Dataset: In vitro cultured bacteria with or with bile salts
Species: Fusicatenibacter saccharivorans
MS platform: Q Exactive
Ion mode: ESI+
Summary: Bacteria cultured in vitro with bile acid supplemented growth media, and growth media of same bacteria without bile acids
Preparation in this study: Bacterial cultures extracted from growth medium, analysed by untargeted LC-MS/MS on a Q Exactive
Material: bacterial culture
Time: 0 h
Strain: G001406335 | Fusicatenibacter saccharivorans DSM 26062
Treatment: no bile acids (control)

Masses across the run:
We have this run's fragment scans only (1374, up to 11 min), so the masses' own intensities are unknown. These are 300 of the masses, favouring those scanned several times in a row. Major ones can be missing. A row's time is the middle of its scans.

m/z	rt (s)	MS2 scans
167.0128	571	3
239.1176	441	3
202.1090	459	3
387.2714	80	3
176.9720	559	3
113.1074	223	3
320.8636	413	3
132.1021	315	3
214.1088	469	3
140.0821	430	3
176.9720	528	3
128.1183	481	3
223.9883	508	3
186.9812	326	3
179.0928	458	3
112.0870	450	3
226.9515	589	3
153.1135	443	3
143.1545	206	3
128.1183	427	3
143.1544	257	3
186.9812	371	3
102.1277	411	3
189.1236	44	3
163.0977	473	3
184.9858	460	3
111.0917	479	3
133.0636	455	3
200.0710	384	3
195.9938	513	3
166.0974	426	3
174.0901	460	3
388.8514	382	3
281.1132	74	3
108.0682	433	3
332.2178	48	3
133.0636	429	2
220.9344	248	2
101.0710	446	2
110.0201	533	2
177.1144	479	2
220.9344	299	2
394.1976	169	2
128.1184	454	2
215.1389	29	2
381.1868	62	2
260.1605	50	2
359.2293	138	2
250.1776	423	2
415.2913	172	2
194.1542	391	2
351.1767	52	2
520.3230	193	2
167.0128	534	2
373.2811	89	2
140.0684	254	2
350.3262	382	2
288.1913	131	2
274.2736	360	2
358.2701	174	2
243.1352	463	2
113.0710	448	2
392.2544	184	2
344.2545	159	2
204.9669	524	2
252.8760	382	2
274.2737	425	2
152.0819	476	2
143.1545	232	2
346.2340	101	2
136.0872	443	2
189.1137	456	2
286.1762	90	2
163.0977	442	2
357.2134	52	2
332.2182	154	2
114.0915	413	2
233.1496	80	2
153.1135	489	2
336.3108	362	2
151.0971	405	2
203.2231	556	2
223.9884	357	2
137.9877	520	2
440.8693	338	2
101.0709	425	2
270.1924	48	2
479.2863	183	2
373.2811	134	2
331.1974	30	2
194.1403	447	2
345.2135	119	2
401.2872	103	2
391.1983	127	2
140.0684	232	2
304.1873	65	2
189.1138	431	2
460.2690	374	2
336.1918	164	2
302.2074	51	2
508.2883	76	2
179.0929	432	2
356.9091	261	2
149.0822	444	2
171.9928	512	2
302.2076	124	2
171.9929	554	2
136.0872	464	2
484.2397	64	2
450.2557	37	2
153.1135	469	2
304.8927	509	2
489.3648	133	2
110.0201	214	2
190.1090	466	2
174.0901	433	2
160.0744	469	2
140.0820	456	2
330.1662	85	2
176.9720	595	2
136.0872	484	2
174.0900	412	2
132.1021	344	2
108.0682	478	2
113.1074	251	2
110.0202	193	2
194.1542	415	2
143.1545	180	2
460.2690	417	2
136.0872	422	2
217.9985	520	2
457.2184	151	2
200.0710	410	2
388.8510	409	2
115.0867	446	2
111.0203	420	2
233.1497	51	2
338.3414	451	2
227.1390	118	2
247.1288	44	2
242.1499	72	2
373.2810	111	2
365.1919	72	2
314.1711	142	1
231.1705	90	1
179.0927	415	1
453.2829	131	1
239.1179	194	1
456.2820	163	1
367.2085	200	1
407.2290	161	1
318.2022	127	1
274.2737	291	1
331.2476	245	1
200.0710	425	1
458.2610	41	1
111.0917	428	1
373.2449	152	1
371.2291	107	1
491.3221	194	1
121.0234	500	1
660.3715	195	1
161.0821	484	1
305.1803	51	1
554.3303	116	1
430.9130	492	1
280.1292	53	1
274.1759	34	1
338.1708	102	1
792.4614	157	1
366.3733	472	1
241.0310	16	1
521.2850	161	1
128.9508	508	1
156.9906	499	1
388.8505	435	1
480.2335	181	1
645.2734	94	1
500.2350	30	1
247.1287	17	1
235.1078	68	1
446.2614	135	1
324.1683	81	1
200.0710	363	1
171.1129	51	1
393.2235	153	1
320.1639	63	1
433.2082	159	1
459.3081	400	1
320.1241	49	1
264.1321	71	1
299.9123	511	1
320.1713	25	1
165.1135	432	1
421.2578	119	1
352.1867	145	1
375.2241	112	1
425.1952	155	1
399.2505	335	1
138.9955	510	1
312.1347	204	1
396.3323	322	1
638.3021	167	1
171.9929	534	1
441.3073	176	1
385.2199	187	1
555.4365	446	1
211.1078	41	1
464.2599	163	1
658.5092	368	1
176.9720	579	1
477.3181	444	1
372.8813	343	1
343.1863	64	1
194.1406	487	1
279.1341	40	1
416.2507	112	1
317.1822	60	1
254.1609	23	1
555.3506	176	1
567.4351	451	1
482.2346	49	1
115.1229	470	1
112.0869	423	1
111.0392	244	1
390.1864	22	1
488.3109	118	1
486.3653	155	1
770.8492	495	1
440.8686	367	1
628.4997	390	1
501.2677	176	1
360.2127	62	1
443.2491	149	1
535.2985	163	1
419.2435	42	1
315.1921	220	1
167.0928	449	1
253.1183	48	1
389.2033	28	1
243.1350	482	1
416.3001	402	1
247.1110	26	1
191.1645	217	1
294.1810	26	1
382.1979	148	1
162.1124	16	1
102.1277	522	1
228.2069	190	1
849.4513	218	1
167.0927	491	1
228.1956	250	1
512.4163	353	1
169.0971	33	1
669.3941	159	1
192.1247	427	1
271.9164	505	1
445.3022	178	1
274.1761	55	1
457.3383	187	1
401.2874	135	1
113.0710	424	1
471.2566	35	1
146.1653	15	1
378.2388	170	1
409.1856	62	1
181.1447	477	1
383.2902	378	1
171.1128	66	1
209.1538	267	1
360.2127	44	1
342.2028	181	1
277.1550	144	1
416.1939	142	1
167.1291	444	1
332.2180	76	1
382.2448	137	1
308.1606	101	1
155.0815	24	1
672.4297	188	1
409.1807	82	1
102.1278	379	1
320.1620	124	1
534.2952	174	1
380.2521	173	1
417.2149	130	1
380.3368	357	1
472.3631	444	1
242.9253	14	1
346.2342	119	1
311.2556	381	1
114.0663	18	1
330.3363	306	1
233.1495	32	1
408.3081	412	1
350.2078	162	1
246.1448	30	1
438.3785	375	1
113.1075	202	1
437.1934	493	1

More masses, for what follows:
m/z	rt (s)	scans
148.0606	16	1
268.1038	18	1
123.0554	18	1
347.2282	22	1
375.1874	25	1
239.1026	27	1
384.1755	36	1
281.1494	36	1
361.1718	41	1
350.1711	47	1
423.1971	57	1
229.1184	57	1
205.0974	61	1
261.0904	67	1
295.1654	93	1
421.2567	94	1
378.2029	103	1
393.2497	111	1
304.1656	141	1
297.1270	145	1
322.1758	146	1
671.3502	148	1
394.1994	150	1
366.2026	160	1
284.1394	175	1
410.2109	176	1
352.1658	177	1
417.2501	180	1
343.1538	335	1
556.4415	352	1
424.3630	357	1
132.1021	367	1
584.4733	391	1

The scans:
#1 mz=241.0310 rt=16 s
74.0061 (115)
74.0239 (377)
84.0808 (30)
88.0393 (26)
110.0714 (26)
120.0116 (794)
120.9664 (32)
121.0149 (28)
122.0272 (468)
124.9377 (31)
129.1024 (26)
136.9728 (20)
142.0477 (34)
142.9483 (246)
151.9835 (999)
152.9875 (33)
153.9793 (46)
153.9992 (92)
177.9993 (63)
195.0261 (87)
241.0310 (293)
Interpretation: [M+H]+ of Cystine (C6H12N2O4S2); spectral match. O=C(O)C(N)CSSCC(N)C(=O)O.
Assigned peaks:
- 241.0310: C6H13N2O4S2+ precursor
- 195.0261: C5H11N2O2S2+ (loss of CH2O2)
- 177.9993: C5H8NO2S2+ (loss of CH5NO2)
- 153.9992: C3H8NO2S2+ (loss of C3H5NO2)
- 151.9835: C3H6NO2S2+ (loss of C3H7NO2)
- 136.9728: C3H5O2S2+ (loss of C3H8N2O2)
- 122.0272: C3H8NO2S+ (loss of C3H5NO2S)
- 120.0116: C3H6NO2S+ (loss of C3H7NO2S)
- 88.0393: C3H6NO2+ (loss of C3H7NO2S2)
- 74.0239: C2H4NO2+ (loss of C4H9NO2S2)
- 74.0061: C2H4NS+ (loss of C4H9NO4S)

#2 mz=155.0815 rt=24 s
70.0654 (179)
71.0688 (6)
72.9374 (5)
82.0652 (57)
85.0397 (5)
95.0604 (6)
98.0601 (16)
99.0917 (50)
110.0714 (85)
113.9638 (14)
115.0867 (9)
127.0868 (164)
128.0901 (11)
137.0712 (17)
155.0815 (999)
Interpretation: Likely Cyclo-prolylglycine, O=C1NCC(=O)N2CCCC12 or a close isomer (C7H10N2O2, [M+H]+). Estimated probability 0.86.
Assigned peaks:
- 155.0815: C7H11N2O2+ precursor
- 137.0712: C7H9N2O+ (loss of H2O)
- 127.0868: C6H11N2O+ (loss of CO)
- 99.0917: C5H11N2+ (loss of C2O2)
- 98.0601: C5H8NO+ (loss of C2H3NO)
- 82.0652: C5H8N+ (loss of C2H3NO2)
- 70.0654: C4H8N+ (loss of C3H3NO2)

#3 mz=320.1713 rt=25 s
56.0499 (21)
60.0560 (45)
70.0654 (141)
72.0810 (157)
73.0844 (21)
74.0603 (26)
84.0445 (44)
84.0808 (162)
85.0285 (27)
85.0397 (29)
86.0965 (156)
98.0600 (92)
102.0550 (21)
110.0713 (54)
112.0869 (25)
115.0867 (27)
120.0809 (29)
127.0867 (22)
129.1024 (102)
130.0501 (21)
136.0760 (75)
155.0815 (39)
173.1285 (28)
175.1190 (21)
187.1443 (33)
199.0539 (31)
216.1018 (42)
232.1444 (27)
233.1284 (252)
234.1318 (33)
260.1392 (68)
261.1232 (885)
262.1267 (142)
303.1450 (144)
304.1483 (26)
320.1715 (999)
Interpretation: Likely N=C(N)NCCCC1NC(=O)C(Cc2ccc(O)cc2)NC1=O or a close isomer (C15H21N5O3, [M+H]+). Estimated probability 0.71.
Assigned peaks:
- 320.1715: C15H22N5O3+ precursor
- 303.1450: C15H19N4O3+ (loss of NH3)
- 261.1232: C14H17N2O3+ (loss of CH5N3)
- 260.1392: C14H18N3O2+ (loss of CH4N2O)
- 233.1284: C13H17N2O2+ (loss of C2H5N3O)
- 216.1018: C13H14NO2+ (loss of C2H8N4O)
- 155.0815: C7H11N2O2+ (loss of C8H11N3O)
- 136.0760: C8H10NO+ (loss of C7H12N4O2)
- 129.1024: C6H13N2O+ (loss of C9H9N3O2)
- 110.0713: C5H8N3+
- 98.0600: C5H8NO+
- 86.0965: C5H12N+
- 84.0808: C5H10N+
- 84.0445: C4H6NO+
- 72.0810: C4H10N+
- 70.0654: C4H8N+

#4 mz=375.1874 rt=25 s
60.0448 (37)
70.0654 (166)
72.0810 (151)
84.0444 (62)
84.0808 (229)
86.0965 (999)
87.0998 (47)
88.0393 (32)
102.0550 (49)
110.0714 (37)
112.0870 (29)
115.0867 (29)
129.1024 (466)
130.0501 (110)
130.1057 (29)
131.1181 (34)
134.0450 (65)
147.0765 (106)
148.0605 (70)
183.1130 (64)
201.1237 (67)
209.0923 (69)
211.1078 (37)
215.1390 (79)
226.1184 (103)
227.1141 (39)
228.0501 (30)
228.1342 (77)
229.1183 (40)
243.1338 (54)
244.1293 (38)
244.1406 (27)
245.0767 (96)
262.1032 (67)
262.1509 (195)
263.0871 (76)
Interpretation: Tentatively Ile-Glu-Asn, CCC(C)C(N)C(=O)NC(CCC(=O)O)C(=O)NC(CC(N)=O)C(=O)O or a related isomer (C15H26N4O7, [M+H]+). Estimated probability 0.51.
Assigned peaks:
- 263.0871: C9H15N2O7+ (loss of C6H12N2)
- 262.1032: C9H16N3O6+ (loss of C6H11NO)
- 245.0767: C9H13N2O6+ (loss of C6H14N2O)
- 243.1338: C11H19N2O4+ (loss of C4H8N2O3)
- 229.1183: C10H17N2O4+ (loss of C5H10N2O3)
- 228.1342: C10H18N3O3+ (loss of C5H9NO4)
- 226.1184: C10H16N3O3+ (loss of C5H11NO4)
- 215.1390: C10H19N2O3+ (loss of C5H8N2O4)
- 209.0923: C10H13N2O3+ (loss of C5H14N2O4)
- 201.1237: C9H17N2O3+ (loss of C6H10N2O4)
- 183.1130: C9H15N2O2+ (loss of C6H12N2O5)
- 148.0605: C5H10NO4+
- 147.0765: C5H11N2O3+
- 134.0450: C4H8NO4+
- 130.0501: C5H8NO3+
- 129.1024: C6H13N2O+
- 102.0550: C4H8NO2+
- 86.0965: C5H12N+
- 84.0808: C5H10N+
- 84.0444: C4H6NO+
- 72.0810: C4H10N+
- 70.0654: C4H8N+

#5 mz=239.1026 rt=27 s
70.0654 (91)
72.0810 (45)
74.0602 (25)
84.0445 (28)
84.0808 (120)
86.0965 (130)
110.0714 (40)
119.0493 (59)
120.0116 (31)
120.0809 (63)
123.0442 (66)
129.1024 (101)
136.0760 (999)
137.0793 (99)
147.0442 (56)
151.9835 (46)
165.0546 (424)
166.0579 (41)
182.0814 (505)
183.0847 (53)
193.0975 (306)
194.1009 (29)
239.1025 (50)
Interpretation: [M+H]+ of Gly-Tyr (C11H14N2O4); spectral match. NCC(=O)NC(Cc1ccc(O)cc1)C(=O)O.
Assigned peaks:
- 239.1025: C11H15N2O4+ precursor
- 193.0975: C10H13N2O2+ (loss of CH2O2)
- 182.0814: C9H12NO3+ (*NC(Cc1ccc(O)cc1)C(=O)O)
- 165.0546: C9H9O3+ (*C(Cc1ccc(O)cc1)C(=O)O)
- 147.0442: C9H7O2+ (loss of C2H8N2O2)
- 136.0760: C8H10NO+ tyrosine immonium
- 123.0442: C7H7O2+ (loss of C4H8N2O2)
- 120.0809: C8H10N+ phenylalanine immonium
- 119.0493: C8H7O+ (loss of C3H8N2O3)
- 86.0965: C5H12N+ (loss of C6H3NO4)
- 84.0808: C5H10N+ (loss of C6H5NO4)
- 72.0810: C4H10N+ (loss of C7H5NO4)
- 70.0654: C4H8N+ (loss of C7H7NO4)

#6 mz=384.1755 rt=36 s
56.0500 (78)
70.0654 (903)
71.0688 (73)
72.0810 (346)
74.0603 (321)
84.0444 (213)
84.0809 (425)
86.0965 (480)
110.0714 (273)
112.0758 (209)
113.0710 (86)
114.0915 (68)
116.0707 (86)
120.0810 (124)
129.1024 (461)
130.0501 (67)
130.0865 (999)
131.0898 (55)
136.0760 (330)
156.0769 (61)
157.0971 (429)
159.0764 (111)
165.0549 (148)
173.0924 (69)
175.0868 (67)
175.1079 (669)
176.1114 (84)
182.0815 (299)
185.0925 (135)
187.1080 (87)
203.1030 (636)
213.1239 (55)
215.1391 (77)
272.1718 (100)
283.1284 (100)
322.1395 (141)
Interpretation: Likely Thr-Thr-Tyr, CC(O)C(N)C(=O)NC(C(=O)NC(Cc1ccc(O)cc1)C(=O)O)C(C)O or a close isomer (C17H25N3O7, [M+H]+). Estimated probability 0.72.
Assigned peaks:
- 322.1395: C15H20N3O5+ (loss of C2H6O2)
- 283.1284: C13H19N2O5+ (loss of C4H7NO2)
- 215.1391: C10H19N2O3+ (loss of C7H7NO4)
- 213.1239: C10H17N2O3+ (loss of C7H9NO4)
- 203.1030: C8H15N2O4+ (loss of C9H11NO3)
- 187.1080: C8H15N2O3+ (loss of C9H11NO4)
- 185.0925: C8H13N2O3+ (loss of C9H13NO4)
- 182.0815: C9H12NO3+
- 175.1079: C7H15N2O3+
- 175.0868: C10H11N2O+
- 173.0924: C7H13N2O3+
- 165.0549: C9H9O3+
- 159.0764: C6H11N2O3+
- 157.0971: C7H13N2O2+
- 156.0769: C6H10N3O2+
- 136.0760: C8H10NO+
- 130.0865: C6H12NO2+
- 130.0501: C5H8NO3+
- 129.1024: C6H13N2O+
- 120.0810: C8H10N+
- 116.0707: C5H10NO2+
- 114.0915: C6H12NO+
- 113.0710: C5H9N2O+
- 112.0758: C6H10NO+
- 110.0714: C5H8N3+
- 86.0965: C5H12N+
- 84.0809: C5H10N+
- 84.0444: C4H6NO+
- 74.0603: C3H8NO+
- 72.0810: C4H10N+
- 70.0654: C4H8N+
- 56.0500: C3H6N+

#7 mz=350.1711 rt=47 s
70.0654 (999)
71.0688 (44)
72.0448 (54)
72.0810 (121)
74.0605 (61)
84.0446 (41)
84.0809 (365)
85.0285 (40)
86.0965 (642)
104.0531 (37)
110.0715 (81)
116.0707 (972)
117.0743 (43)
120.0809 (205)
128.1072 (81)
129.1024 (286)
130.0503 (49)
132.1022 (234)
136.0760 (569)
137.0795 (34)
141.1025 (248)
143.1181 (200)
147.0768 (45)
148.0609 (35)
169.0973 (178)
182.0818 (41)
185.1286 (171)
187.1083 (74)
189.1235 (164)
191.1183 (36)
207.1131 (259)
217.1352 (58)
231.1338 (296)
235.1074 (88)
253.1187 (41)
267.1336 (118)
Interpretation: Tentatively Ala-Tyr-Pro, CC(N)C(=O)NC(Cc1ccc(O)cc1)C(=O)N1CCCC1C(=O)O or a related isomer (C17H23N3O5, [M+H]+). Estimated probability 0.51.
Assigned peaks:
- 267.1336: C13H19N2O4+ (loss of C4H5NO)
- 253.1187: C12H17N2O4+ (loss of C5H7NO)
- 235.1074: C12H15N2O3+ (loss of C5H9NO2)
- 231.1338: C10H19N2O4+ (loss of C7H5NO)
- 207.1131: C11H15N2O2+ (loss of C6H9NO3)
- 189.1235: C8H17N2O3+ (loss of C9H7NO2)
- 187.1083: C8H15N2O3+ (loss of C9H9NO2)
- 185.1286: C9H17N2O2+ (loss of C8H7NO3)
- 182.0818: C9H12NO3+ (loss of C8H12N2O2)
- 169.0973: C8H13N2O2+ (loss of C9H11NO3)
- 147.0768: C5H11N2O3+
- 143.1181: C7H15N2O+
- 141.1025: C7H13N2O+
- 136.0760: C8H10NO+
- 132.1022: C6H14NO2+
- 130.0503: C5H8NO3+
- 129.1024: C6H13N2O+
- 128.1072: C7H14NO+
- 120.0809: C8H10N+
- 116.0707: C5H10NO2+
- 110.0715: C5H8N3+
- 86.0965: C5H12N+
- 84.0809: C5H10N+
- 84.0446: C4H6NO+
- 74.0605: C3H8NO+
- 72.0810: C4H10N+
- 72.0448: C3H6NO+
- 70.0654: C4H8N+
Possible structures for C17H23N3O5 [M+H]+ (probability):
- Ala-Tyr-Pro, CC(N)C(=O)NC(Cc1ccc(O)cc1)C(=O)N1CCCC1C(=O)O 0.11
- Tyr-Ala-Pro, CC(NC(=O)C(N)Cc1ccc(O)cc1)C(=O)N1CCCC1C(=O)O 0.09
- none of these 0.80

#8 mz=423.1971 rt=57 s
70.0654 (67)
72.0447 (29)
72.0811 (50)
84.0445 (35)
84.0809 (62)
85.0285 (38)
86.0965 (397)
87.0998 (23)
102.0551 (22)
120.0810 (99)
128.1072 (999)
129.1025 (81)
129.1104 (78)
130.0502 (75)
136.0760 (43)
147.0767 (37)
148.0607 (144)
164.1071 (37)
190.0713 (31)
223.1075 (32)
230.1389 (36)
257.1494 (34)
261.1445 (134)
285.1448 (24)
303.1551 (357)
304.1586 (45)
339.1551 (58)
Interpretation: Tentatively N-Fructosyl isoleucylglutamate, CCC(C)C(NCC1(O)OCC(O)C(O)C1O)C(=O)NC(CCC(=O)O)C(=O)O or a related isomer (C17H30N2O10, [M+H]+). Estimated probability 0.55.
Assigned peaks:
- 339.1551: C16H23N2O6+
- 303.1551: C13H23N2O6+ (loss of C4H8O4)
- 261.1445: C11H21N2O5+ (loss of C6H10O5)
- 148.0607: C5H10NO4+
- 136.0760: C8H10NO+
- 130.0502: C5H8NO3+
- 129.1025: C6H13N2O+
- 128.1072: C7H14NO+
- 120.0810: C8H10N+
- 86.0965: C5H12N+
- 84.0809: C5H10N+
- 72.0811: C4H10N+
- 70.0654: C4H8N+
Possible structures for C17H30N2O10 [M+H]+ (probability):
- N-Fructosyl isoleucylglutamate, CCC(C)C(NCC1(O)OCC(O)C(O)C1O)C(=O)NC(CCC(=O)O)C(=O)O 0.17
- none of these 0.83

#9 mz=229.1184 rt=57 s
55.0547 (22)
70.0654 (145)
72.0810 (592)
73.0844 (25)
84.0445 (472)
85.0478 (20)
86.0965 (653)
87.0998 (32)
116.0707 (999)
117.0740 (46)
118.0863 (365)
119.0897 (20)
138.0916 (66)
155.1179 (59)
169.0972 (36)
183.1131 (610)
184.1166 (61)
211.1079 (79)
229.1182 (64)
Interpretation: [M+H]+, C10H16N2O4, C1CC(C(=O)NC(C(=O)O)C(C)C)NC1=O, Pyroglutamylvaline [level 2] Isomers are not excluded.
Assigned peaks:
- 229.1182: C10H17N2O4+ precursor
- 211.1079: C10H15N2O3+ (loss of H2O)
- 183.1131: C9H15N2O2+ (loss of CH2O2)
- 155.1179: C8H15N2O+ (loss of C2H2O3)
- 138.0916: C8H12NO+ (loss of C2H5NO3)
- 118.0863: C5H12NO2+ (loss of C5H5NO2)
- 116.0707: C5H10NO2+ (loss of C5H7NO2)
- 86.0965: C5H12N+ (loss of C5H5NO4)
- 84.0445: C4H6NO+ (*C1CCC(=O)N1)
- 72.0810: C4H10N+ valine immonium
- 70.0654: C4H8N+ pyrrolinium (proline/pyrrolidine immonium)
- 55.0547: C4H7+ (loss of C6H10N2O4)

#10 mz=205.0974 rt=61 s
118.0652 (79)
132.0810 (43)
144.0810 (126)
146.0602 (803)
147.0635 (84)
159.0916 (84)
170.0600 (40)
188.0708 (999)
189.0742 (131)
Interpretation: Tryptophan, C11H12N2O2, [M+H]+, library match (level 2). SMILES C(=O)(O)C(N)Cc1c[nH]c2ccccc12 The spectrum does not separate it from O=C(O)CNCc1c[nH]c2ccccc12.
Assigned peaks:
- 188.0708: C11H10NO2+ (loss of NH3)
- 170.0600: C11H8NO+ (loss of H2O + NH3)
- 159.0916: C10H11N2+ (loss of CH2O2)
- 146.0602: C9H8NO+ (loss of C2H5NO)
- 144.0810: C10H10N+ (loss of CH3NO2)
- 132.0810: C9H10N+ (loss of C2H3NO2)
- 118.0652: C8H8N+ (loss of C3H5NO2)

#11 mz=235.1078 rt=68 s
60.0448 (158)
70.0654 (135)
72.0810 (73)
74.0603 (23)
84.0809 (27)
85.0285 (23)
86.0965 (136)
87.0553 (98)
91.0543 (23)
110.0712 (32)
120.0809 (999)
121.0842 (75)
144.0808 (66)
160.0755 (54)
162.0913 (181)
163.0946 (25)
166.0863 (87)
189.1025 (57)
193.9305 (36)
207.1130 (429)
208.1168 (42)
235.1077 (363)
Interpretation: Tentatively CYCLO(-PHE-SER), O=C1NC(Cc2ccccc2)C(=O)NC1CO or a related isomer (C12H14N2O3, [M+H]+). Estimated probability 0.60.
Assigned peaks:
- 235.1077: C12H15N2O3+ precursor
- 207.1130: C11H15N2O2+ (loss of CO)
- 189.1025: C11H13N2O+ (loss of CH2O2)
- 166.0863: C9H12NO2+ (loss of C3H3NO)
- 162.0913: C10H12NO+ (loss of C2H3NO2)
- 160.0755: C10H10NO+ (loss of C2H5NO2)
- 144.0808: C10H10N+ (loss of C2H5NO3)
- 120.0809: C8H10N+ (loss of C4H5NO3)
- 87.0553: C3H7N2O+ (loss of C9H8O2)
- 72.0810: C4H10N+ (loss of C8H5NO3)
- 70.0654: C4H8N+ (loss of C8H7NO3)
- 60.0448: C2H6NO+ (loss of C10H9NO2)

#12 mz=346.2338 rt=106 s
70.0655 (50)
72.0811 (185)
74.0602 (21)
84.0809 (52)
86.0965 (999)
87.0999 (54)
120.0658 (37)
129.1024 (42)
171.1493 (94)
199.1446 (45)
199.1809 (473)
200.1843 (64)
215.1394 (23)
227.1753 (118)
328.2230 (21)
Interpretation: Tentatively Leu-Leu-Thr, CC(C)CC(N)C(=O)NC(CC(C)C)C(=O)NC(C(=O)O)C(C)O or a related isomer (C16H31N3O5, [M+H]+). Estimated probability 0.51.
Assigned peaks:
- 227.1753: C12H23N2O2+ (loss of C4H9NO3)
- 199.1809: C11H23N2O+ (loss of C5H9NO4)
- 199.1446: C10H19N2O2+ (loss of C6H13NO3)
- 171.1493: C9H19N2O+ (loss of C7H13NO4)
- 129.1024: C6H13N2O+
- 86.0965: C5H12N+
- 84.0809: C5H10N+
- 72.0811: C4H10N+
- 70.0655: C4H8N+

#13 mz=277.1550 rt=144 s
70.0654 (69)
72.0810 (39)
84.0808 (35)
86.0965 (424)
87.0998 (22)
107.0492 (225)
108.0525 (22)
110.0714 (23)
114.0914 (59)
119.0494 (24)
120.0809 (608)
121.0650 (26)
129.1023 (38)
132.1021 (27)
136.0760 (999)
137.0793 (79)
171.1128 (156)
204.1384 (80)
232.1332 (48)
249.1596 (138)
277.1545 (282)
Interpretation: Tentative: Cyclo(Tyr-Leu) (C15H20N2O3, [M+H]+), CC(C)CC1NC(=O)C(Cc2ccc(O)cc2)NC1=O, or a close isomer.
Assigned peaks:
- 277.1545: C15H21N2O3+ precursor
- 249.1596: C14H21N2O2+ (loss of CO)
- 232.1332: C14H18NO2+ (loss of CH3NO)
- 204.1384: C13H18NO+ (loss of C2H3NO2)
- 171.1128: C8H15N2O2+ (loss of C7H6O)
- 136.0760: C8H10NO+ (loss of C7H11NO2)
- 121.0650: C8H9O+ (loss of C7H12N2O2)
- 119.0494: C8H7O+ (loss of C7H14N2O2)
- 114.0914: C6H12NO+ (loss of C9H9NO2)
- 107.0492: C7H7O+ (loss of C8H14N2O2)
- 86.0965: C5H12N+ (loss of C10H9NO3)
- 84.0808: C5H10N+ (loss of C10H11NO3)

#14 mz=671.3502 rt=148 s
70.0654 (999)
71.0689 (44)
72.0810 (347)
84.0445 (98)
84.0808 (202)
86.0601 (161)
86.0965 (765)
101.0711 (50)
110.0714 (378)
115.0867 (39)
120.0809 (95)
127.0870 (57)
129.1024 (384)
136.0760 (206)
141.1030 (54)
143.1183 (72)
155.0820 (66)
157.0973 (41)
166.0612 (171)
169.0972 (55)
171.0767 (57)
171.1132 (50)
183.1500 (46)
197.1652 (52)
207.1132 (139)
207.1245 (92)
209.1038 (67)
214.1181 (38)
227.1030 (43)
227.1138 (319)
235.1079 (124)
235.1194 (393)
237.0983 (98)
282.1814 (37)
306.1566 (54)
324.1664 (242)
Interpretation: Tentatively Tyr-Ala-Leu-Pro-His-Ala, CC(C)CC(NC(=O)C(C)NC(=O)C(N)Cc1ccc(O)cc1)C(=O)N1CCCC1C(=O)NC(Cc1cnc[nH]1)C(=O)NC(C)C(=O)O or a related isomer (C32H46N8O8, [M+H]+). Estimated probability 0.51.
Assigned peaks:
- 306.1566: C14H20N5O3+
- 237.0983: C10H13N4O3+
- 235.1194: C11H15N4O2+
- 235.1079: C12H15N2O3+
- 227.1138: C9H15N4O3+
- 227.1030: C10H15N2O4+
- 209.1038: C9H13N4O2+
- 207.1245: C10H15N4O+
- 207.1132: C11H15N2O2+
- 197.1652: C11H21N2O+
- 183.1500: C10H19N2O+
- 171.1132: C8H15N2O2+
- 171.0767: C7H11N2O3+
- 169.0972: C8H13N2O2+
- 166.0612: C7H8N3O2+
- 157.0973: C7H13N2O2+
- 155.0820: C7H11N2O2+
- 143.1183: C7H15N2O+
- 141.1030: C7H13N2O+
- 136.0760: C8H10NO+
- 129.1024: C6H13N2O+
- 127.0870: C6H11N2O+
- 120.0809: C8H10N+
- 110.0714: C5H8N3+
- 101.0711: C4H9N2O+
- 86.0965: C5H12N+
- 86.0601: C4H8NO+
- 84.0808: C5H10N+
- 84.0445: C4H6NO+
- 72.0810: C4H10N+
- 70.0654: C4H8N+
Possible structures for C32H46N8O8 [M+H]+ (probability):
- Tyr-Ala-Leu-Pro-His-Ala, CC(C)CC(NC(=O)C(C)NC(=O)C(N)Cc1ccc(O)cc1)C(=O)N1CCCC1C(=O)NC(Cc1cnc[nH]1)C(=O)NC(C)C(=O)O 0.24
- none of these 0.76

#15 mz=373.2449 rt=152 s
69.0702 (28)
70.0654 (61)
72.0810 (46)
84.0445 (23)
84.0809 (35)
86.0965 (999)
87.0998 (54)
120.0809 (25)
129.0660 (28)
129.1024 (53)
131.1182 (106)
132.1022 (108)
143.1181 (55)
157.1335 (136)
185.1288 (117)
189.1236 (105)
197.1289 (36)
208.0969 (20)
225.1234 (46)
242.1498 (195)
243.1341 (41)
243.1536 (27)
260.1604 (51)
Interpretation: Tentatively Gln-Leu-Ile, CCC(C)C(NC(=O)C(CC(C)C)NC(=O)C(N)CCC(N)=O)C(=O)O or a related isomer (C17H32N4O5, [M+H]+). Estimated probability 0.51.
Assigned peaks:
- 260.1604: C11H22N3O4+ (loss of C6H11NO)
- 243.1341: C11H19N2O4+ (loss of C6H14N2O)
- 242.1498: C11H20N3O3+ (loss of C6H13NO2)
- 225.1234: C11H17N2O3+ (loss of C6H16N2O2)
- 189.1236: C8H17N2O3+ (loss of C9H16N2O2)
- 185.1288: C9H17N2O2+ (loss of C8H16N2O3)
- 157.1335: C8H17N2O+
- 143.1181: C7H15N2O+
- 132.1022: C6H14NO2+
- 131.1182: C6H15N2O+
- 129.1024: C6H13N2O+
- 86.0965: C5H12N+
- 72.0810: C4H10N+
- 70.0654: C4H8N+

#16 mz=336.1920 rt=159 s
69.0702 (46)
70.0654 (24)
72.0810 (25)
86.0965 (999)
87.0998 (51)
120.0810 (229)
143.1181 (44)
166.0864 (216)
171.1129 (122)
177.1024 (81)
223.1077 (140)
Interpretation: Tentatively Ile-Gly-Phe, CCC(C)C(N)C(=O)NCC(=O)NC(Cc1ccccc1)C(=O)O or a related isomer (C17H25N3O4, [M+H]+). Estimated probability 0.61.
Assigned peaks:
- 223.1077: C11H15N2O3+ (loss of C6H11NO)
- 177.1024: C10H13N2O+ (loss of C7H13NO3)
- 171.1129: C8H15N2O2+ (loss of C9H11NO2)
- 166.0864: C9H12NO2+ (loss of C8H14N2O2)
- 143.1181: C7H15N2O+ (loss of C10H11NO3)
- 120.0810: C8H10N+
- 86.0965: C5H12N+
- 69.0702: C5H9+

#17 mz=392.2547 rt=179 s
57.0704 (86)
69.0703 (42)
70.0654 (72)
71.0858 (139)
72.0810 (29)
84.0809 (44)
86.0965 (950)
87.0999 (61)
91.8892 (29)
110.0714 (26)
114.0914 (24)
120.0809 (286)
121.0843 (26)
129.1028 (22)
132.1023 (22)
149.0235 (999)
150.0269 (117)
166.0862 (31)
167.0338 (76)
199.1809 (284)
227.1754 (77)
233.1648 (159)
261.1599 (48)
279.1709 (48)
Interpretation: Tentatively Leu-Leu-Phe, CC(C)CC(N)C(=O)NC(CC(C)C)C(=O)NC(Cc1ccccc1)C(=O)O or a related isomer (C21H33N3O4, [M+H]+). Estimated probability 0.52. Class: Polypeptides.
Assigned peaks:
- 279.1709: C15H23N2O3+ (loss of C6H11NO)
- 261.1599: C15H21N2O2+ (loss of C6H13NO2)
- 233.1648: C14H21N2O+ (loss of C7H13NO3)
- 227.1754: C12H23N2O2+ (loss of C9H11NO2)
- 199.1809: C11H23N2O+ (loss of C10H11NO3)
- 167.0338: C8H7O4+
- 149.0235: C8H5O3+
- 120.0809: C8H10N+
- 86.0965: C5H12N+
- 84.0809: C5H10N+
- 71.0858: C5H11+
- 70.0654: C4H8N+
- 69.0703: C5H9+
- 57.0704: C4H9+
Possible structures for C21H33N3O4 [M+H]+ (probability):
- Leu-Leu-Phe, CC(C)CC(N)C(=O)NC(CC(C)C)C(=O)NC(Cc1ccccc1)C(=O)O 0.23
- Leu-Ile-Phe, CCC(C)C(NC(=O)C(N)CC(C)C)C(=O)NC(Cc1ccccc1)C(=O)O 0.10
- Ile-Leu-Phe, CCC(C)C(N)C(=O)NC(CC(C)C)C(=O)NC(Cc1ccccc1)C(=O)O 0.06
- Ile-Ile-Phe, CCC(C)C(N)C(=O)NC(C(=O)NC(Cc1ccccc1)C(=O)O)C(C)CC 0.06
- none of these 0.55

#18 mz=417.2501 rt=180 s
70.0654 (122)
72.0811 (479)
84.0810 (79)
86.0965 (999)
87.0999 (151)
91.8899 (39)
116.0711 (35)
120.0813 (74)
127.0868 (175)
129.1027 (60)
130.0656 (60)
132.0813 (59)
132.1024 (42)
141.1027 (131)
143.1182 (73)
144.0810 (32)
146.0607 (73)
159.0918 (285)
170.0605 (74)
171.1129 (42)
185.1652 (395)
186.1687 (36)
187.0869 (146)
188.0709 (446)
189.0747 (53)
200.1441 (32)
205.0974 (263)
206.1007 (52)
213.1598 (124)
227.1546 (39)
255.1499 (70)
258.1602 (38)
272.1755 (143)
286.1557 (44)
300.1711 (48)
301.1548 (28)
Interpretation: Tentatively CC(C)CC(NC(=O)C(N)C(C)C)C(=O)NC(Cc1c[nH]c2ccccc12)C(=O)O or a related isomer (C22H32N4O4, [M+H]+). Estimated probability 0.52.
Assigned peaks:
- 300.1711: C17H22N3O2+ (loss of C5H11NO2)
- 286.1557: C16H20N3O2+ (loss of C6H13NO2)
- 272.1755: C16H22N3O+ (loss of C6H11NO3)
- 255.1499: C16H19N2O+ (loss of C6H14N2O3)
- 213.1598: C11H21N2O2+
- 205.0974: C11H13N2O2+
- 188.0709: C11H10NO2+
- 187.0869: C11H11N2O+
- 185.1652: C10H21N2O+
- 171.1129: C8H15N2O2+
- 170.0605: C11H8NO+
- 159.0918: C10H11N2+
- 146.0607: C9H8NO+
- 143.1182: C7H15N2O+
- 141.1027: C7H13N2O+
- 132.1024: C6H14NO2+
- 132.0813: C9H10N+
- 130.0656: C9H8N+
- 129.1027: C6H13N2O+
- 127.0868: C6H11N2O+
- 120.0813: C8H10N+
- 86.0965: C5H12N+
- 84.0810: C5H10N+
- 72.0811: C4H10N+
- 70.0654: C4H8N+
Possible structures for C22H32N4O4 [M+H]+ (probability):
- CC(C)CC(NC(=O)C(N)C(C)C)C(=O)NC(Cc1c[nH]c2ccccc12)C(=O)O 0.14
- CCC(C)C(NC(=O)C(N)C(C)C)C(=O)NC(Cc1c[nH]c2ccccc12)C(=O)O 0.05
- none of these 0.81

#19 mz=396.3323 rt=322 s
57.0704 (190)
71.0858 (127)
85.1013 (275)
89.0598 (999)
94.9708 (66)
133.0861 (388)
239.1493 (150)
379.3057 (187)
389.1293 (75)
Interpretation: Tentatively 2-[2-[2-[2-(2-decoxyethoxy)ethoxy]ethoxy]ethoxy]ethanol, CCCCCCCCCCOCCOCCOCCOCCOCCO or a related isomer (C20H42O6, [M+NH4]+). Estimated probability 0.51.
Assigned peaks:
- 379.3057: C20H43O6+ (loss of NH3)
- 239.1493: C10H23O6+ (loss of C10H23N)
- 133.0861: C6H13O3+
- 89.0598: C4H9O2+
- 85.1013: C6H13+
- 71.0858: C5H11+
- 57.0704: C4H9+

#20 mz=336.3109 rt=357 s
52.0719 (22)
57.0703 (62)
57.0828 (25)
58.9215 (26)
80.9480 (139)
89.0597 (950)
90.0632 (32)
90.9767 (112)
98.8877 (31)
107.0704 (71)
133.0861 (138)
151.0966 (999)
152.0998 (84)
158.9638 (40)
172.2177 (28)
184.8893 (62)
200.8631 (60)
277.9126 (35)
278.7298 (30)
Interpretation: Likely Triethylene Glycol Monododecyl Ether, CCCCCCCCCCCCOCCOCCOCCO or a close isomer (C18H38O4, [M+NH4]+). Estimated probability 0.77. Class: Organooxygen compounds.
Assigned peaks:
- 151.0966: C6H15O4+ (loss of C12H27N)
- 107.0704: C4H11O3+
- 57.0703: C4H9+

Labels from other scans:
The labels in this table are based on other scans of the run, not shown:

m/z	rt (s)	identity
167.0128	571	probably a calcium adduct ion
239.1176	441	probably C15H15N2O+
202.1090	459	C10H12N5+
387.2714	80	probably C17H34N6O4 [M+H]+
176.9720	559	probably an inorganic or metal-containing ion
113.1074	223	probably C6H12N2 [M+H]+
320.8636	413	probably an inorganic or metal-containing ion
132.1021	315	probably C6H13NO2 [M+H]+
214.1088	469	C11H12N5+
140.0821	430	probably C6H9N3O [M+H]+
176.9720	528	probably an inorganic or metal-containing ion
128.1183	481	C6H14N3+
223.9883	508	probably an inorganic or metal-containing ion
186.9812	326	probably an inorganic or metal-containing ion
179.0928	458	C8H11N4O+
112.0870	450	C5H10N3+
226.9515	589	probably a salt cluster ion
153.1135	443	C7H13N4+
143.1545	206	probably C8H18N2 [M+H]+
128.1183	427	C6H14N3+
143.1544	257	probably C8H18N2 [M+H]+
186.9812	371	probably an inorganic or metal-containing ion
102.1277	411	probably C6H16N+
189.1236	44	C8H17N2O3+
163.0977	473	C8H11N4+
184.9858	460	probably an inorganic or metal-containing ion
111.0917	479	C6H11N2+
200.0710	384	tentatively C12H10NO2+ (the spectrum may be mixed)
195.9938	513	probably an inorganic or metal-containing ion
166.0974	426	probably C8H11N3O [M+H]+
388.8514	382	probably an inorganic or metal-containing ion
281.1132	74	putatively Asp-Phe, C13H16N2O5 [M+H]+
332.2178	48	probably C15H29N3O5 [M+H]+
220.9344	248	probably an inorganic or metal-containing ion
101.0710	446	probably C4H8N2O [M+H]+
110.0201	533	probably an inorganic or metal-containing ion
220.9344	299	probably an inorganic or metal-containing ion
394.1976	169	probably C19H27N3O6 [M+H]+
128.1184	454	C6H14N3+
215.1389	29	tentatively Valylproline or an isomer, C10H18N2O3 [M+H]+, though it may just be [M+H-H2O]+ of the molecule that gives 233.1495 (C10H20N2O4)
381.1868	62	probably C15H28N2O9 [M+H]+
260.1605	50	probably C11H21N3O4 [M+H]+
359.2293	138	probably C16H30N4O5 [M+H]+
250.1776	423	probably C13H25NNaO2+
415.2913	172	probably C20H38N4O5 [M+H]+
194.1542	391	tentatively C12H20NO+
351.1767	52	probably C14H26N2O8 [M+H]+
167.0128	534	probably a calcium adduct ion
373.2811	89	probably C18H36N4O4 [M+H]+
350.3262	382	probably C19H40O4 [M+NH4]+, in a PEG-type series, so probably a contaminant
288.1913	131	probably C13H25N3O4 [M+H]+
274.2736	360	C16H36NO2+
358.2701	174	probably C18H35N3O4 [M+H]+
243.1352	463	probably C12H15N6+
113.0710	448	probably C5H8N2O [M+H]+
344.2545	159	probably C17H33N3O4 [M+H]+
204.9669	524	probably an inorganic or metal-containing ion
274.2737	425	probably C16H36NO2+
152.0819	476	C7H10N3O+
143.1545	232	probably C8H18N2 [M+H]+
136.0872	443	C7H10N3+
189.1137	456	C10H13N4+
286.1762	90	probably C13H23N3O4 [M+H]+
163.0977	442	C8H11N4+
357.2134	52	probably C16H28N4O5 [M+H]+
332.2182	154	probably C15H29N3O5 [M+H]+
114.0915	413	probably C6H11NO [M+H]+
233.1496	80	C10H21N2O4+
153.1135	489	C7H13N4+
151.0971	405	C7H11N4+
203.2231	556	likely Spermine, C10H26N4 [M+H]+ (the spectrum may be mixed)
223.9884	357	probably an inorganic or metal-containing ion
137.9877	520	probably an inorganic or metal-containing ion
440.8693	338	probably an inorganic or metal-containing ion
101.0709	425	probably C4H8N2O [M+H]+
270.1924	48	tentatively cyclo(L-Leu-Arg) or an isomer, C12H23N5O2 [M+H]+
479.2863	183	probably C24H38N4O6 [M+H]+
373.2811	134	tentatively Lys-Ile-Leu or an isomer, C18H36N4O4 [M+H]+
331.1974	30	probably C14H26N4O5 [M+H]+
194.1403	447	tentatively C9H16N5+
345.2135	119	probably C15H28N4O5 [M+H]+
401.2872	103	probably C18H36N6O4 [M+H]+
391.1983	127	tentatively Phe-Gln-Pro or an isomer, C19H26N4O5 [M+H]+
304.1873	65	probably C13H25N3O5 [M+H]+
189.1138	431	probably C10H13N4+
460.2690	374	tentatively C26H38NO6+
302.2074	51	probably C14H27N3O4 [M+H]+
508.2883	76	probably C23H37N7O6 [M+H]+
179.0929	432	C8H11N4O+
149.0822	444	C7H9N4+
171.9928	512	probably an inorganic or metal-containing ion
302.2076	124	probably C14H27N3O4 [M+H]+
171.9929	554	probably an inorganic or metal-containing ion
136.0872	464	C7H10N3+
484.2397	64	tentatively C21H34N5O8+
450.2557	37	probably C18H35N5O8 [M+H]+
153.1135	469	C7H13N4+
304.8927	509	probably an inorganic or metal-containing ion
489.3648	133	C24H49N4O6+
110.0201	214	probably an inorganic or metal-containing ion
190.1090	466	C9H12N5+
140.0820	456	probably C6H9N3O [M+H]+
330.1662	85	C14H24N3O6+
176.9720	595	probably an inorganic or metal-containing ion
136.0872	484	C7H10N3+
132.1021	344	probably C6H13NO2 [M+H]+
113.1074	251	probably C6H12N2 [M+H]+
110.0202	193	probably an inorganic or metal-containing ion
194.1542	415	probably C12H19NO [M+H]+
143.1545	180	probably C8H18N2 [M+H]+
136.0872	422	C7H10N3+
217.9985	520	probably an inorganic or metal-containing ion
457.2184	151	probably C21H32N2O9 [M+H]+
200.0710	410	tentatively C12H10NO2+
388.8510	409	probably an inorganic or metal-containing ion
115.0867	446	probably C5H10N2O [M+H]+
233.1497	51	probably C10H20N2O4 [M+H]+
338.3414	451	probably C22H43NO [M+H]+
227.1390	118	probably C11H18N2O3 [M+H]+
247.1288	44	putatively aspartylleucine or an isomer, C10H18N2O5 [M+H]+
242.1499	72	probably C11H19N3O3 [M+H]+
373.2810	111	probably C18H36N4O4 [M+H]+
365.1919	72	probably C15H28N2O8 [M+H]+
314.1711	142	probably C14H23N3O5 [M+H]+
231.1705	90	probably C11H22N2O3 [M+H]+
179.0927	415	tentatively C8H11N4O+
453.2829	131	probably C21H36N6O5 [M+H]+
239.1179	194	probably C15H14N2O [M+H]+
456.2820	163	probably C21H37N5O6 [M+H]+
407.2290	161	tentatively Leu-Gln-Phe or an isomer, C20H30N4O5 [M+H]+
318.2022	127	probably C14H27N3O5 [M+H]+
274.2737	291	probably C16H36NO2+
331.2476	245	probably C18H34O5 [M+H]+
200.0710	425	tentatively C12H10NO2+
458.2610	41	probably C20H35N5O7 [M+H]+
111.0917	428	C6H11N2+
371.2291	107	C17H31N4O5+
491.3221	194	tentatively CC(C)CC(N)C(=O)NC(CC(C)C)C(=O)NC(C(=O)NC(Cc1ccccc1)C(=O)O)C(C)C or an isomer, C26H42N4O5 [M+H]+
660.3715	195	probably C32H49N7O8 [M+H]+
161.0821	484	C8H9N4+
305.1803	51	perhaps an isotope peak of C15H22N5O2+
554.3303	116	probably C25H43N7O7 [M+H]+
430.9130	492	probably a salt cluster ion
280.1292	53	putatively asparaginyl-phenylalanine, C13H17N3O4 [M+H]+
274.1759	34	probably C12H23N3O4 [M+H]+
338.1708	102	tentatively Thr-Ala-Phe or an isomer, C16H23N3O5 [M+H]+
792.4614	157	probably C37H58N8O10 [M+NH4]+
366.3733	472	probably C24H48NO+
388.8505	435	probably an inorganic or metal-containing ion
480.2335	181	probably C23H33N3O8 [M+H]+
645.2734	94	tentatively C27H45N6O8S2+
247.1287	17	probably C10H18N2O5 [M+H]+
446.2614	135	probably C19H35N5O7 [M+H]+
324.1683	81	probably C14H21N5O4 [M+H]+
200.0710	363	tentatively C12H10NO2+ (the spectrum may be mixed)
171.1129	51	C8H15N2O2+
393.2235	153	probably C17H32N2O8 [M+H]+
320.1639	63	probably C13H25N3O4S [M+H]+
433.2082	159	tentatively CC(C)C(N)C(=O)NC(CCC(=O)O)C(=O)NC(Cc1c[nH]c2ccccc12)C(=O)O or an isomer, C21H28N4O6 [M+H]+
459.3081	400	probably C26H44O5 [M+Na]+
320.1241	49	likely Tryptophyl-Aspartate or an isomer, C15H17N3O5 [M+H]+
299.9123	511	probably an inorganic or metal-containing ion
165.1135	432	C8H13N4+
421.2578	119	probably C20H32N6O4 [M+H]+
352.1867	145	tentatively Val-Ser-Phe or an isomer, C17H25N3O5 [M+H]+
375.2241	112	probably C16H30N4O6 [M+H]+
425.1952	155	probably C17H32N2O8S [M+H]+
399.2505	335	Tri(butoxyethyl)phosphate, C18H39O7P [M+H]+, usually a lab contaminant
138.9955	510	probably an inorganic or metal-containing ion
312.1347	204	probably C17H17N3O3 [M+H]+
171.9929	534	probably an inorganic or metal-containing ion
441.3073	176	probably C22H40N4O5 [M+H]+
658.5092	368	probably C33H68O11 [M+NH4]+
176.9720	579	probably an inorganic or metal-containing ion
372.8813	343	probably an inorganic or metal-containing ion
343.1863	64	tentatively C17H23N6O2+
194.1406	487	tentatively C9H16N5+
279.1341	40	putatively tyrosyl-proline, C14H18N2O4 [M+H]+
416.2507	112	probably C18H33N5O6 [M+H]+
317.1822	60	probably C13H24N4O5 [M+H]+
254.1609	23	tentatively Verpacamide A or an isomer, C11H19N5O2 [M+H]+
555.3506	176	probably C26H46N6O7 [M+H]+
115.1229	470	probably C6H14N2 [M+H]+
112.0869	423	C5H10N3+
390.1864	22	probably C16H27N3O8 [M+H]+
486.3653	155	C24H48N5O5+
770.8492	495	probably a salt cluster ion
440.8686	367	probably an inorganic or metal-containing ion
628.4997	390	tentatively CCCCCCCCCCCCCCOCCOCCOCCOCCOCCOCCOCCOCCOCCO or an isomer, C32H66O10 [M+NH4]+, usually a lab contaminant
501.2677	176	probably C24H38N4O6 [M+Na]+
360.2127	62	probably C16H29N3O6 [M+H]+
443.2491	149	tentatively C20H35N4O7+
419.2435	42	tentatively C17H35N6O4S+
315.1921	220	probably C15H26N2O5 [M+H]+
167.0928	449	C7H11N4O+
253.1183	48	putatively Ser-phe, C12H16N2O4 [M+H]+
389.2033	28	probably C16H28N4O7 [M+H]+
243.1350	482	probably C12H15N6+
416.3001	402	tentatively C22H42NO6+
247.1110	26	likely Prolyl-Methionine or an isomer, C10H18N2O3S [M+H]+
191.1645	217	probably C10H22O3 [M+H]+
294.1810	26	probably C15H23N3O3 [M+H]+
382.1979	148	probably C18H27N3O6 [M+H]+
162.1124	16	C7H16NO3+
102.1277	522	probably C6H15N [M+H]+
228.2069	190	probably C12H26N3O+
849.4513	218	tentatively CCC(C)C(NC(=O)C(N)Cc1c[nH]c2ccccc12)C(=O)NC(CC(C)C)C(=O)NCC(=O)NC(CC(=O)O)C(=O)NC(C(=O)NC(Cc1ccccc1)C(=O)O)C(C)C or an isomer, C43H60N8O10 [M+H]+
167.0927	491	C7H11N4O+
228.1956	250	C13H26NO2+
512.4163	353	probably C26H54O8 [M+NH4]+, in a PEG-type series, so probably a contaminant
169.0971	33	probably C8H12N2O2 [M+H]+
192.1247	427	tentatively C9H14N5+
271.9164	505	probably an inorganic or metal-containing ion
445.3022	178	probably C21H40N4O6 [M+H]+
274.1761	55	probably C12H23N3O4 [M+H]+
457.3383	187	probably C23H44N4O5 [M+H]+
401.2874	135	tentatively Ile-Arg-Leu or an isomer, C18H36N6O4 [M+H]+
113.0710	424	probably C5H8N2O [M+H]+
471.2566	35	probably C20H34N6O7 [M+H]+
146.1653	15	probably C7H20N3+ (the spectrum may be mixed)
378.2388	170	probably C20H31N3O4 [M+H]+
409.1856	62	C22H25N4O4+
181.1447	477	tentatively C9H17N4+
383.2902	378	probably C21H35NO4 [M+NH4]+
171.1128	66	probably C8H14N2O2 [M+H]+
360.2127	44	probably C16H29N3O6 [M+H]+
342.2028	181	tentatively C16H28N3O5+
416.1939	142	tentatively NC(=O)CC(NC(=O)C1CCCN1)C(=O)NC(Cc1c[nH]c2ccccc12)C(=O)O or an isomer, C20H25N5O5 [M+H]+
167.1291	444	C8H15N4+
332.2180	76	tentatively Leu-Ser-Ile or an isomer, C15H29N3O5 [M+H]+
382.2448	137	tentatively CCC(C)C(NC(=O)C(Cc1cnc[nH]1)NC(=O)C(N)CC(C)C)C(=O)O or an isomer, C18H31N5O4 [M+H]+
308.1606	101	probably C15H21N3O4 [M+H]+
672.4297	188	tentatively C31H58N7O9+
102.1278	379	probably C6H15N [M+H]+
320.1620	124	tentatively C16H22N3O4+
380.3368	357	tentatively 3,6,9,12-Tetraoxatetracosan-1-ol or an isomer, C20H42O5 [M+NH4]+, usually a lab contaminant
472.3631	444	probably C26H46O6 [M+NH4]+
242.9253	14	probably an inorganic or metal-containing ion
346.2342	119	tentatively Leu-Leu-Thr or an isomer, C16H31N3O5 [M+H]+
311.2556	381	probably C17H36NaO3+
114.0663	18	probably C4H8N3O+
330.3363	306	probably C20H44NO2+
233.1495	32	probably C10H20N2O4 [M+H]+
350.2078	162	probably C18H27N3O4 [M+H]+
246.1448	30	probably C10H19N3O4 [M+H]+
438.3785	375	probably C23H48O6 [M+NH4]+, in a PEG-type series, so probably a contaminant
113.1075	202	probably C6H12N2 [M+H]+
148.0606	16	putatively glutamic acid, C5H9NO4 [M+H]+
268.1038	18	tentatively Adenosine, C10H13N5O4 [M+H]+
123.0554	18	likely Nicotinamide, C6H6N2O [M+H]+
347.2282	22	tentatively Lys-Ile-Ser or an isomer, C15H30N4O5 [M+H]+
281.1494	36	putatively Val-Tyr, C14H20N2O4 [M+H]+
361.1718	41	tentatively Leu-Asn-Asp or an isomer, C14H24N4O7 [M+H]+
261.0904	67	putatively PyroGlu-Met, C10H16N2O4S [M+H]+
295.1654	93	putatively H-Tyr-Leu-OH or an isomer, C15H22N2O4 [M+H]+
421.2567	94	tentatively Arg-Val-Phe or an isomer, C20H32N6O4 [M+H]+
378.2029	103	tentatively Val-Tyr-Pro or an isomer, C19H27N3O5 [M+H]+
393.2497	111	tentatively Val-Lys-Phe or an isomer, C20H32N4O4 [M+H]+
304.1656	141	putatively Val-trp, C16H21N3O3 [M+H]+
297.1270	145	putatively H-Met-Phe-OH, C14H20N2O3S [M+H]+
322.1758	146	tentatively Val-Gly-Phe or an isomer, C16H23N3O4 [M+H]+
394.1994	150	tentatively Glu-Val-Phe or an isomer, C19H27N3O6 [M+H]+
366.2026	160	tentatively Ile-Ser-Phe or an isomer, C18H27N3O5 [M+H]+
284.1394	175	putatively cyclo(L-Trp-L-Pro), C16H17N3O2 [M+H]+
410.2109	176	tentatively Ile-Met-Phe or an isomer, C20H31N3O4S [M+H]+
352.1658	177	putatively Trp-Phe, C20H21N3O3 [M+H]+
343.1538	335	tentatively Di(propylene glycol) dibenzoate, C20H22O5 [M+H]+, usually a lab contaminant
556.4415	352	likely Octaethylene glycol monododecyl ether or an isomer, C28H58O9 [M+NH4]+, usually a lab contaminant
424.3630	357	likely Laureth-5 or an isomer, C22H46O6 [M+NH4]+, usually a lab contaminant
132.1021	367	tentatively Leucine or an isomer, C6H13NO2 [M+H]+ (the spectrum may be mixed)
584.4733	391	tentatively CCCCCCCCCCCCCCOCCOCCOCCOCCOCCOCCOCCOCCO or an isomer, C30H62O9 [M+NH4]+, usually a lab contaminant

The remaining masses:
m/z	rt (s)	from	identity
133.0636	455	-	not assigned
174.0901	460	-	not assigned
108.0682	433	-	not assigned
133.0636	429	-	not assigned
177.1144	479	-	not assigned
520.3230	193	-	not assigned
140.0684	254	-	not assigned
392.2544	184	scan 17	tentatively Leu-Leu-Phe or an isomer, C21H33N3O4 [M+H]+
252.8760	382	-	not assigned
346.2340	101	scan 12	tentatively Leu-Leu-Thr or an isomer, C16H31N3O5 [M+H]+
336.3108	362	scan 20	likely Triethylene Glycol Monododecyl Ether or an isomer, C18H38O4 [M+NH4]+, usually a lab contaminant
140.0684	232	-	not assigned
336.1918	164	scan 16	tentatively Ile-Gly-Phe or an isomer, C17H25N3O4 [M+H]+
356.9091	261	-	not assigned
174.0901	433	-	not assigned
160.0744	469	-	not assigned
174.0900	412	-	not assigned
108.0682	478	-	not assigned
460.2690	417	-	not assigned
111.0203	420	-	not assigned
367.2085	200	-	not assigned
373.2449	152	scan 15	tentatively Gln-Leu-Ile or an isomer, C17H32N4O5 [M+H]+
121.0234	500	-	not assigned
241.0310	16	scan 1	putatively Cystine, C6H12N2O4S2 [M+H]+
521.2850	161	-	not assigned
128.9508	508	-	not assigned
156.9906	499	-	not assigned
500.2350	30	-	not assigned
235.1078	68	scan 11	tentatively CYCLO(-PHE-SER) or an isomer, C12H14N2O3 [M+H]+
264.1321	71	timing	probably [M+Na]+ of the molecule that gives 242.1499 (C11H19N3O3)
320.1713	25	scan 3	likely N=C(N)NCCCC1NC(=O)C(Cc2ccc(O)cc2)NC1=O or an isomer, C15H21N5O3 [M+H]+
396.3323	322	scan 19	tentatively 2-[2-[2-[2-(2-decoxyethoxy)ethoxy]ethoxy]ethoxy]ethanol or an isomer, C20H42O6 [M+NH4]+, usually a lab contaminant
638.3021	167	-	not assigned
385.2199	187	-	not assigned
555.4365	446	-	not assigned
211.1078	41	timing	probably [M+H-2H2O]+ of the molecule that gives 247.1288 (putatively aspartylleucine or an isomer)
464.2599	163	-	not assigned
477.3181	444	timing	probably [M+Na]+ of the molecule that gives 472.3631 (C26H46O6)
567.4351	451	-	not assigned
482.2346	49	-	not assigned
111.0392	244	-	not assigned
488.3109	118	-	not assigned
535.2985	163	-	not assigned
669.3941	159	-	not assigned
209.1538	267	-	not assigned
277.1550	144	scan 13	tentatively Cyclo(Tyr-Leu) or an isomer, C15H20N2O3 [M+H]+
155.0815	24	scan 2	likely Cyclo-prolylglycine or an isomer, C7H10N2O2 [M+H]+
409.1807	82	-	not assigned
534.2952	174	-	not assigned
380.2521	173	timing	probably [M+Na]+ of the molecule that gives 358.2701 (C18H35N3O4)
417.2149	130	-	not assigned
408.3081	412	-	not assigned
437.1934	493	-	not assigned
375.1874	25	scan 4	tentatively Ile-Glu-Asn or an isomer, C15H26N4O7 [M+H]+
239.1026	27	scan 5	putatively Gly-Tyr, C11H14N2O4 [M+H]+
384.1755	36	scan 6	likely Thr-Thr-Tyr or an isomer, C17H25N3O7 [M+H]+
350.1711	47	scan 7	tentatively Ala-Tyr-Pro or an isomer, C17H23N3O5 [M+H]+
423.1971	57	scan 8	tentatively N-Fructosyl isoleucylglutamate or an isomer, C17H30N2O10 [M+H]+
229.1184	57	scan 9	putatively Pyroglutamylvaline, C10H16N2O4 [M+H]+
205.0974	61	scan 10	putatively Tryptophan or an isomer, C11H12N2O2 [M+H]+
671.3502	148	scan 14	tentatively Tyr-Ala-Leu-Pro-His-Ala or an isomer, C32H46N8O8 [M+H]+
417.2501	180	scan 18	tentatively CC(C)CC(NC(=O)C(N)C(C)C)C(=O)NC(Cc1c[nH]c2ccccc12)C(=O)O or an isomer, C22H32N4O4 [M+H]+

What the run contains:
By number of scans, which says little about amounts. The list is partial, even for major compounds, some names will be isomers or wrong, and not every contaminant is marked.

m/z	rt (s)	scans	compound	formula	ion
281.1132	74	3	putatively Asp-Phe	C13H16N2O5	[M+H]+
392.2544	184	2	tentatively Leu-Leu-Phe or an isomer	C21H33N3O4	[M+H]+
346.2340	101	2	tentatively Leu-Leu-Thr or an isomer	C16H31N3O5	[M+H]+
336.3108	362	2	likely Triethylene Glycol Monododecyl Ether or an isomer, usually a lab contaminant	C18H38O4	[M+NH4]+
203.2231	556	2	likely Spermine (the spectrum may be mixed)	C10H26N4	[M+H]+
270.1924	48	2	tentatively cyclo(L-Leu-Arg) or an isomer	C12H23N5O2	[M+H]+
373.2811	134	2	tentatively Lys-Ile-Leu or an isomer	C18H36N4O4	[M+H]+
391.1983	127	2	tentatively Phe-Gln-Pro or an isomer	C19H26N4O5	[M+H]+
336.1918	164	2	tentatively Ile-Gly-Phe or an isomer	C17H25N3O4	[M+H]+
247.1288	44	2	putatively aspartylleucine or an isomer	C10H18N2O5	[M+H]+
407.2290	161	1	tentatively Leu-Gln-Phe or an isomer	C20H30N4O5	[M+H]+
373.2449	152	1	tentatively Gln-Leu-Ile or an isomer	C17H32N4O5	[M+H]+
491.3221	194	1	tentatively CC(C)CC(N)C(=O)NC(CC(C)C)C(=O)NC(C(=O)NC(Cc1ccccc1)C(=O)O)C(C)C or an isomer	C26H42N4O5	[M+H]+
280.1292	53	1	putatively asparaginyl-phenylalanine	C13H17N3O4	[M+H]+
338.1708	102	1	tentatively Thr-Ala-Phe or an isomer	C16H23N3O5	[M+H]+
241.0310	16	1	putatively Cystine	C6H12N2O4S2	[M+H]+
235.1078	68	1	tentatively CYCLO(-PHE-SER) or an isomer	C12H14N2O3	[M+H]+
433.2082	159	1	tentatively CC(C)C(N)C(=O)NC(CCC(=O)O)C(=O)NC(Cc1c[nH]c2ccccc12)C(=O)O or an isomer	C21H28N4O6	[M+H]+
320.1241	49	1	likely Tryptophyl-Aspartate or an isomer	C15H17N3O5	[M+H]+
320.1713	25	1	likely N=C(N)NCCCC1NC(=O)C(Cc2ccc(O)cc2)NC1=O or an isomer	C15H21N5O3	[M+H]+
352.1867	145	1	tentatively Val-Ser-Phe or an isomer	C17H25N3O5	[M+H]+
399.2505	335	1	Tri(butoxyethyl)phosphate, usually a lab contaminant	C18H39O7P	[M+H]+
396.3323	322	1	tentatively 2-[2-[2-[2-(2-decoxyethoxy)ethoxy]ethoxy]ethoxy]ethanol or an isomer, usually a lab contaminant	C20H42O6	[M+NH4]+
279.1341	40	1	putatively tyrosyl-proline	C14H18N2O4	[M+H]+
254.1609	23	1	tentatively Verpacamide A or an isomer	C11H19N5O2	[M+H]+
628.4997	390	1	tentatively CCCCCCCCCCCCCCOCCOCCOCCOCCOCCOCCOCCOCCOCCO or an isomer, usually a lab contaminant	C32H66O10	[M+NH4]+
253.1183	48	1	putatively Ser-phe	C12H16N2O4	[M+H]+
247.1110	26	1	likely Prolyl-Methionine or an isomer	C10H18N2O3S	[M+H]+
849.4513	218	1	tentatively CCC(C)C(NC(=O)C(N)Cc1c[nH]c2ccccc12)C(=O)NC(CC(C)C)C(=O)NCC(=O)NC(CC(=O)O)C(=O)NC(C(=O)NC(Cc1ccccc1)C(=O)O)C(C)C or an isomer	C43H60N8O10	[M+H]+
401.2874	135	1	tentatively Ile-Arg-Leu or an isomer	C18H36N6O4	[M+H]+
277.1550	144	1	tentatively Cyclo(Tyr-Leu) or an isomer	C15H20N2O3	[M+H]+
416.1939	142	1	tentatively NC(=O)CC(NC(=O)C1CCCN1)C(=O)NC(Cc1c[nH]c2ccccc12)C(=O)O or an isomer	C20H25N5O5	[M+H]+
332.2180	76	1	tentatively Leu-Ser-Ile or an isomer	C15H29N3O5	[M+H]+
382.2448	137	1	tentatively CCC(C)C(NC(=O)C(Cc1cnc[nH]1)NC(=O)C(N)CC(C)C)C(=O)O or an isomer	C18H31N5O4	[M+H]+
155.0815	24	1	likely Cyclo-prolylglycine or an isomer	C7H10N2O2	[M+H]+
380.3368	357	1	tentatively 3,6,9,12-Tetraoxatetracosan-1-ol or an isomer, usually a lab contaminant	C20H42O5	[M+NH4]+
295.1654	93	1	putatively H-Tyr-Leu-OH or an isomer	C15H22N2O4	[M+H]+
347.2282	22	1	tentatively Lys-Ile-Ser or an isomer	C15H30N4O5	[M+H]+
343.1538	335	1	tentatively Di(propylene glycol) dibenzoate, usually a lab contaminant	C20H22O5	[M+H]+
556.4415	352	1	likely Octaethylene glycol monododecyl ether or an isomer, usually a lab contaminant	C28H58O9	[M+NH4]+
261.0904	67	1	putatively PyroGlu-Met	C10H16N2O4S	[M+H]+
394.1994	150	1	tentatively Glu-Val-Phe or an isomer	C19H27N3O6	[M+H]+
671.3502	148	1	tentatively Tyr-Ala-Leu-Pro-His-Ala or an isomer	C32H46N8O8	[M+H]+
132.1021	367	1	tentatively Leucine or an isomer (the spectrum may be mixed)	C6H13NO2	[M+H]+
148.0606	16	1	putatively glutamic acid	C5H9NO4	[M+H]+
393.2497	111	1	tentatively Val-Lys-Phe or an isomer	C20H32N4O4	[M+H]+
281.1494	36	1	putatively Val-Tyr	C14H20N2O4	[M+H]+
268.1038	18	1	tentatively Adenosine	C10H13N5O4	[M+H]+
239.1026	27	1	putatively Gly-Tyr	C11H14N2O4	[M+H]+
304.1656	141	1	putatively Val-trp	C16H21N3O3	[M+H]+
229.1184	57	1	putatively Pyroglutamylvaline	C10H16N2O4	[M+H]+
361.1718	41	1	tentatively Leu-Asn-Asp or an isomer	C14H24N4O7	[M+H]+
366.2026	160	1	tentatively Ile-Ser-Phe or an isomer	C18H27N3O5	[M+H]+
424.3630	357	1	likely Laureth-5 or an isomer, usually a lab contaminant	C22H46O6	[M+NH4]+
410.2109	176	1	tentatively Ile-Met-Phe or an isomer	C20H31N3O4S	[M+H]+
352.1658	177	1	putatively Trp-Phe	C20H21N3O3	[M+H]+
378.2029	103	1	tentatively Val-Tyr-Pro or an isomer	C19H27N3O5	[M+H]+
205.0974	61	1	putatively Tryptophan or an isomer	C11H12N2O2	[M+H]+
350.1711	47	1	tentatively Ala-Tyr-Pro or an isomer	C17H23N3O5	[M+H]+
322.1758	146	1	tentatively Val-Gly-Phe or an isomer	C16H23N3O4	[M+H]+
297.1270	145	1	putatively H-Met-Phe-OH	C14H20N2O3S	[M+H]+
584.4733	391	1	tentatively CCCCCCCCCCCCCCOCCOCCOCCOCCOCCOCCOCCOCCO or an isomer, usually a lab contaminant	C30H62O9	[M+NH4]+
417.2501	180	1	tentatively CC(C)CC(NC(=O)C(N)C(C)C)C(=O)NC(Cc1c[nH]c2ccccc12)C(=O)O or an isomer	C22H32N4O4	[M+H]+
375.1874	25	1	tentatively Ile-Glu-Asn or an isomer	C15H26N4O7	[M+H]+
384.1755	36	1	likely Thr-Thr-Tyr or an isomer	C17H25N3O7	[M+H]+
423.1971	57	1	tentatively N-Fructosyl isoleucylglutamate or an isomer	C17H30N2O10	[M+H]+
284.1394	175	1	putatively cyclo(L-Trp-L-Pro)	C16H17N3O2	[M+H]+
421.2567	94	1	tentatively Arg-Val-Phe or an isomer	C20H32N6O4	[M+H]+
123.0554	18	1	likely Nicotinamide	C6H6N2O	[M+H]+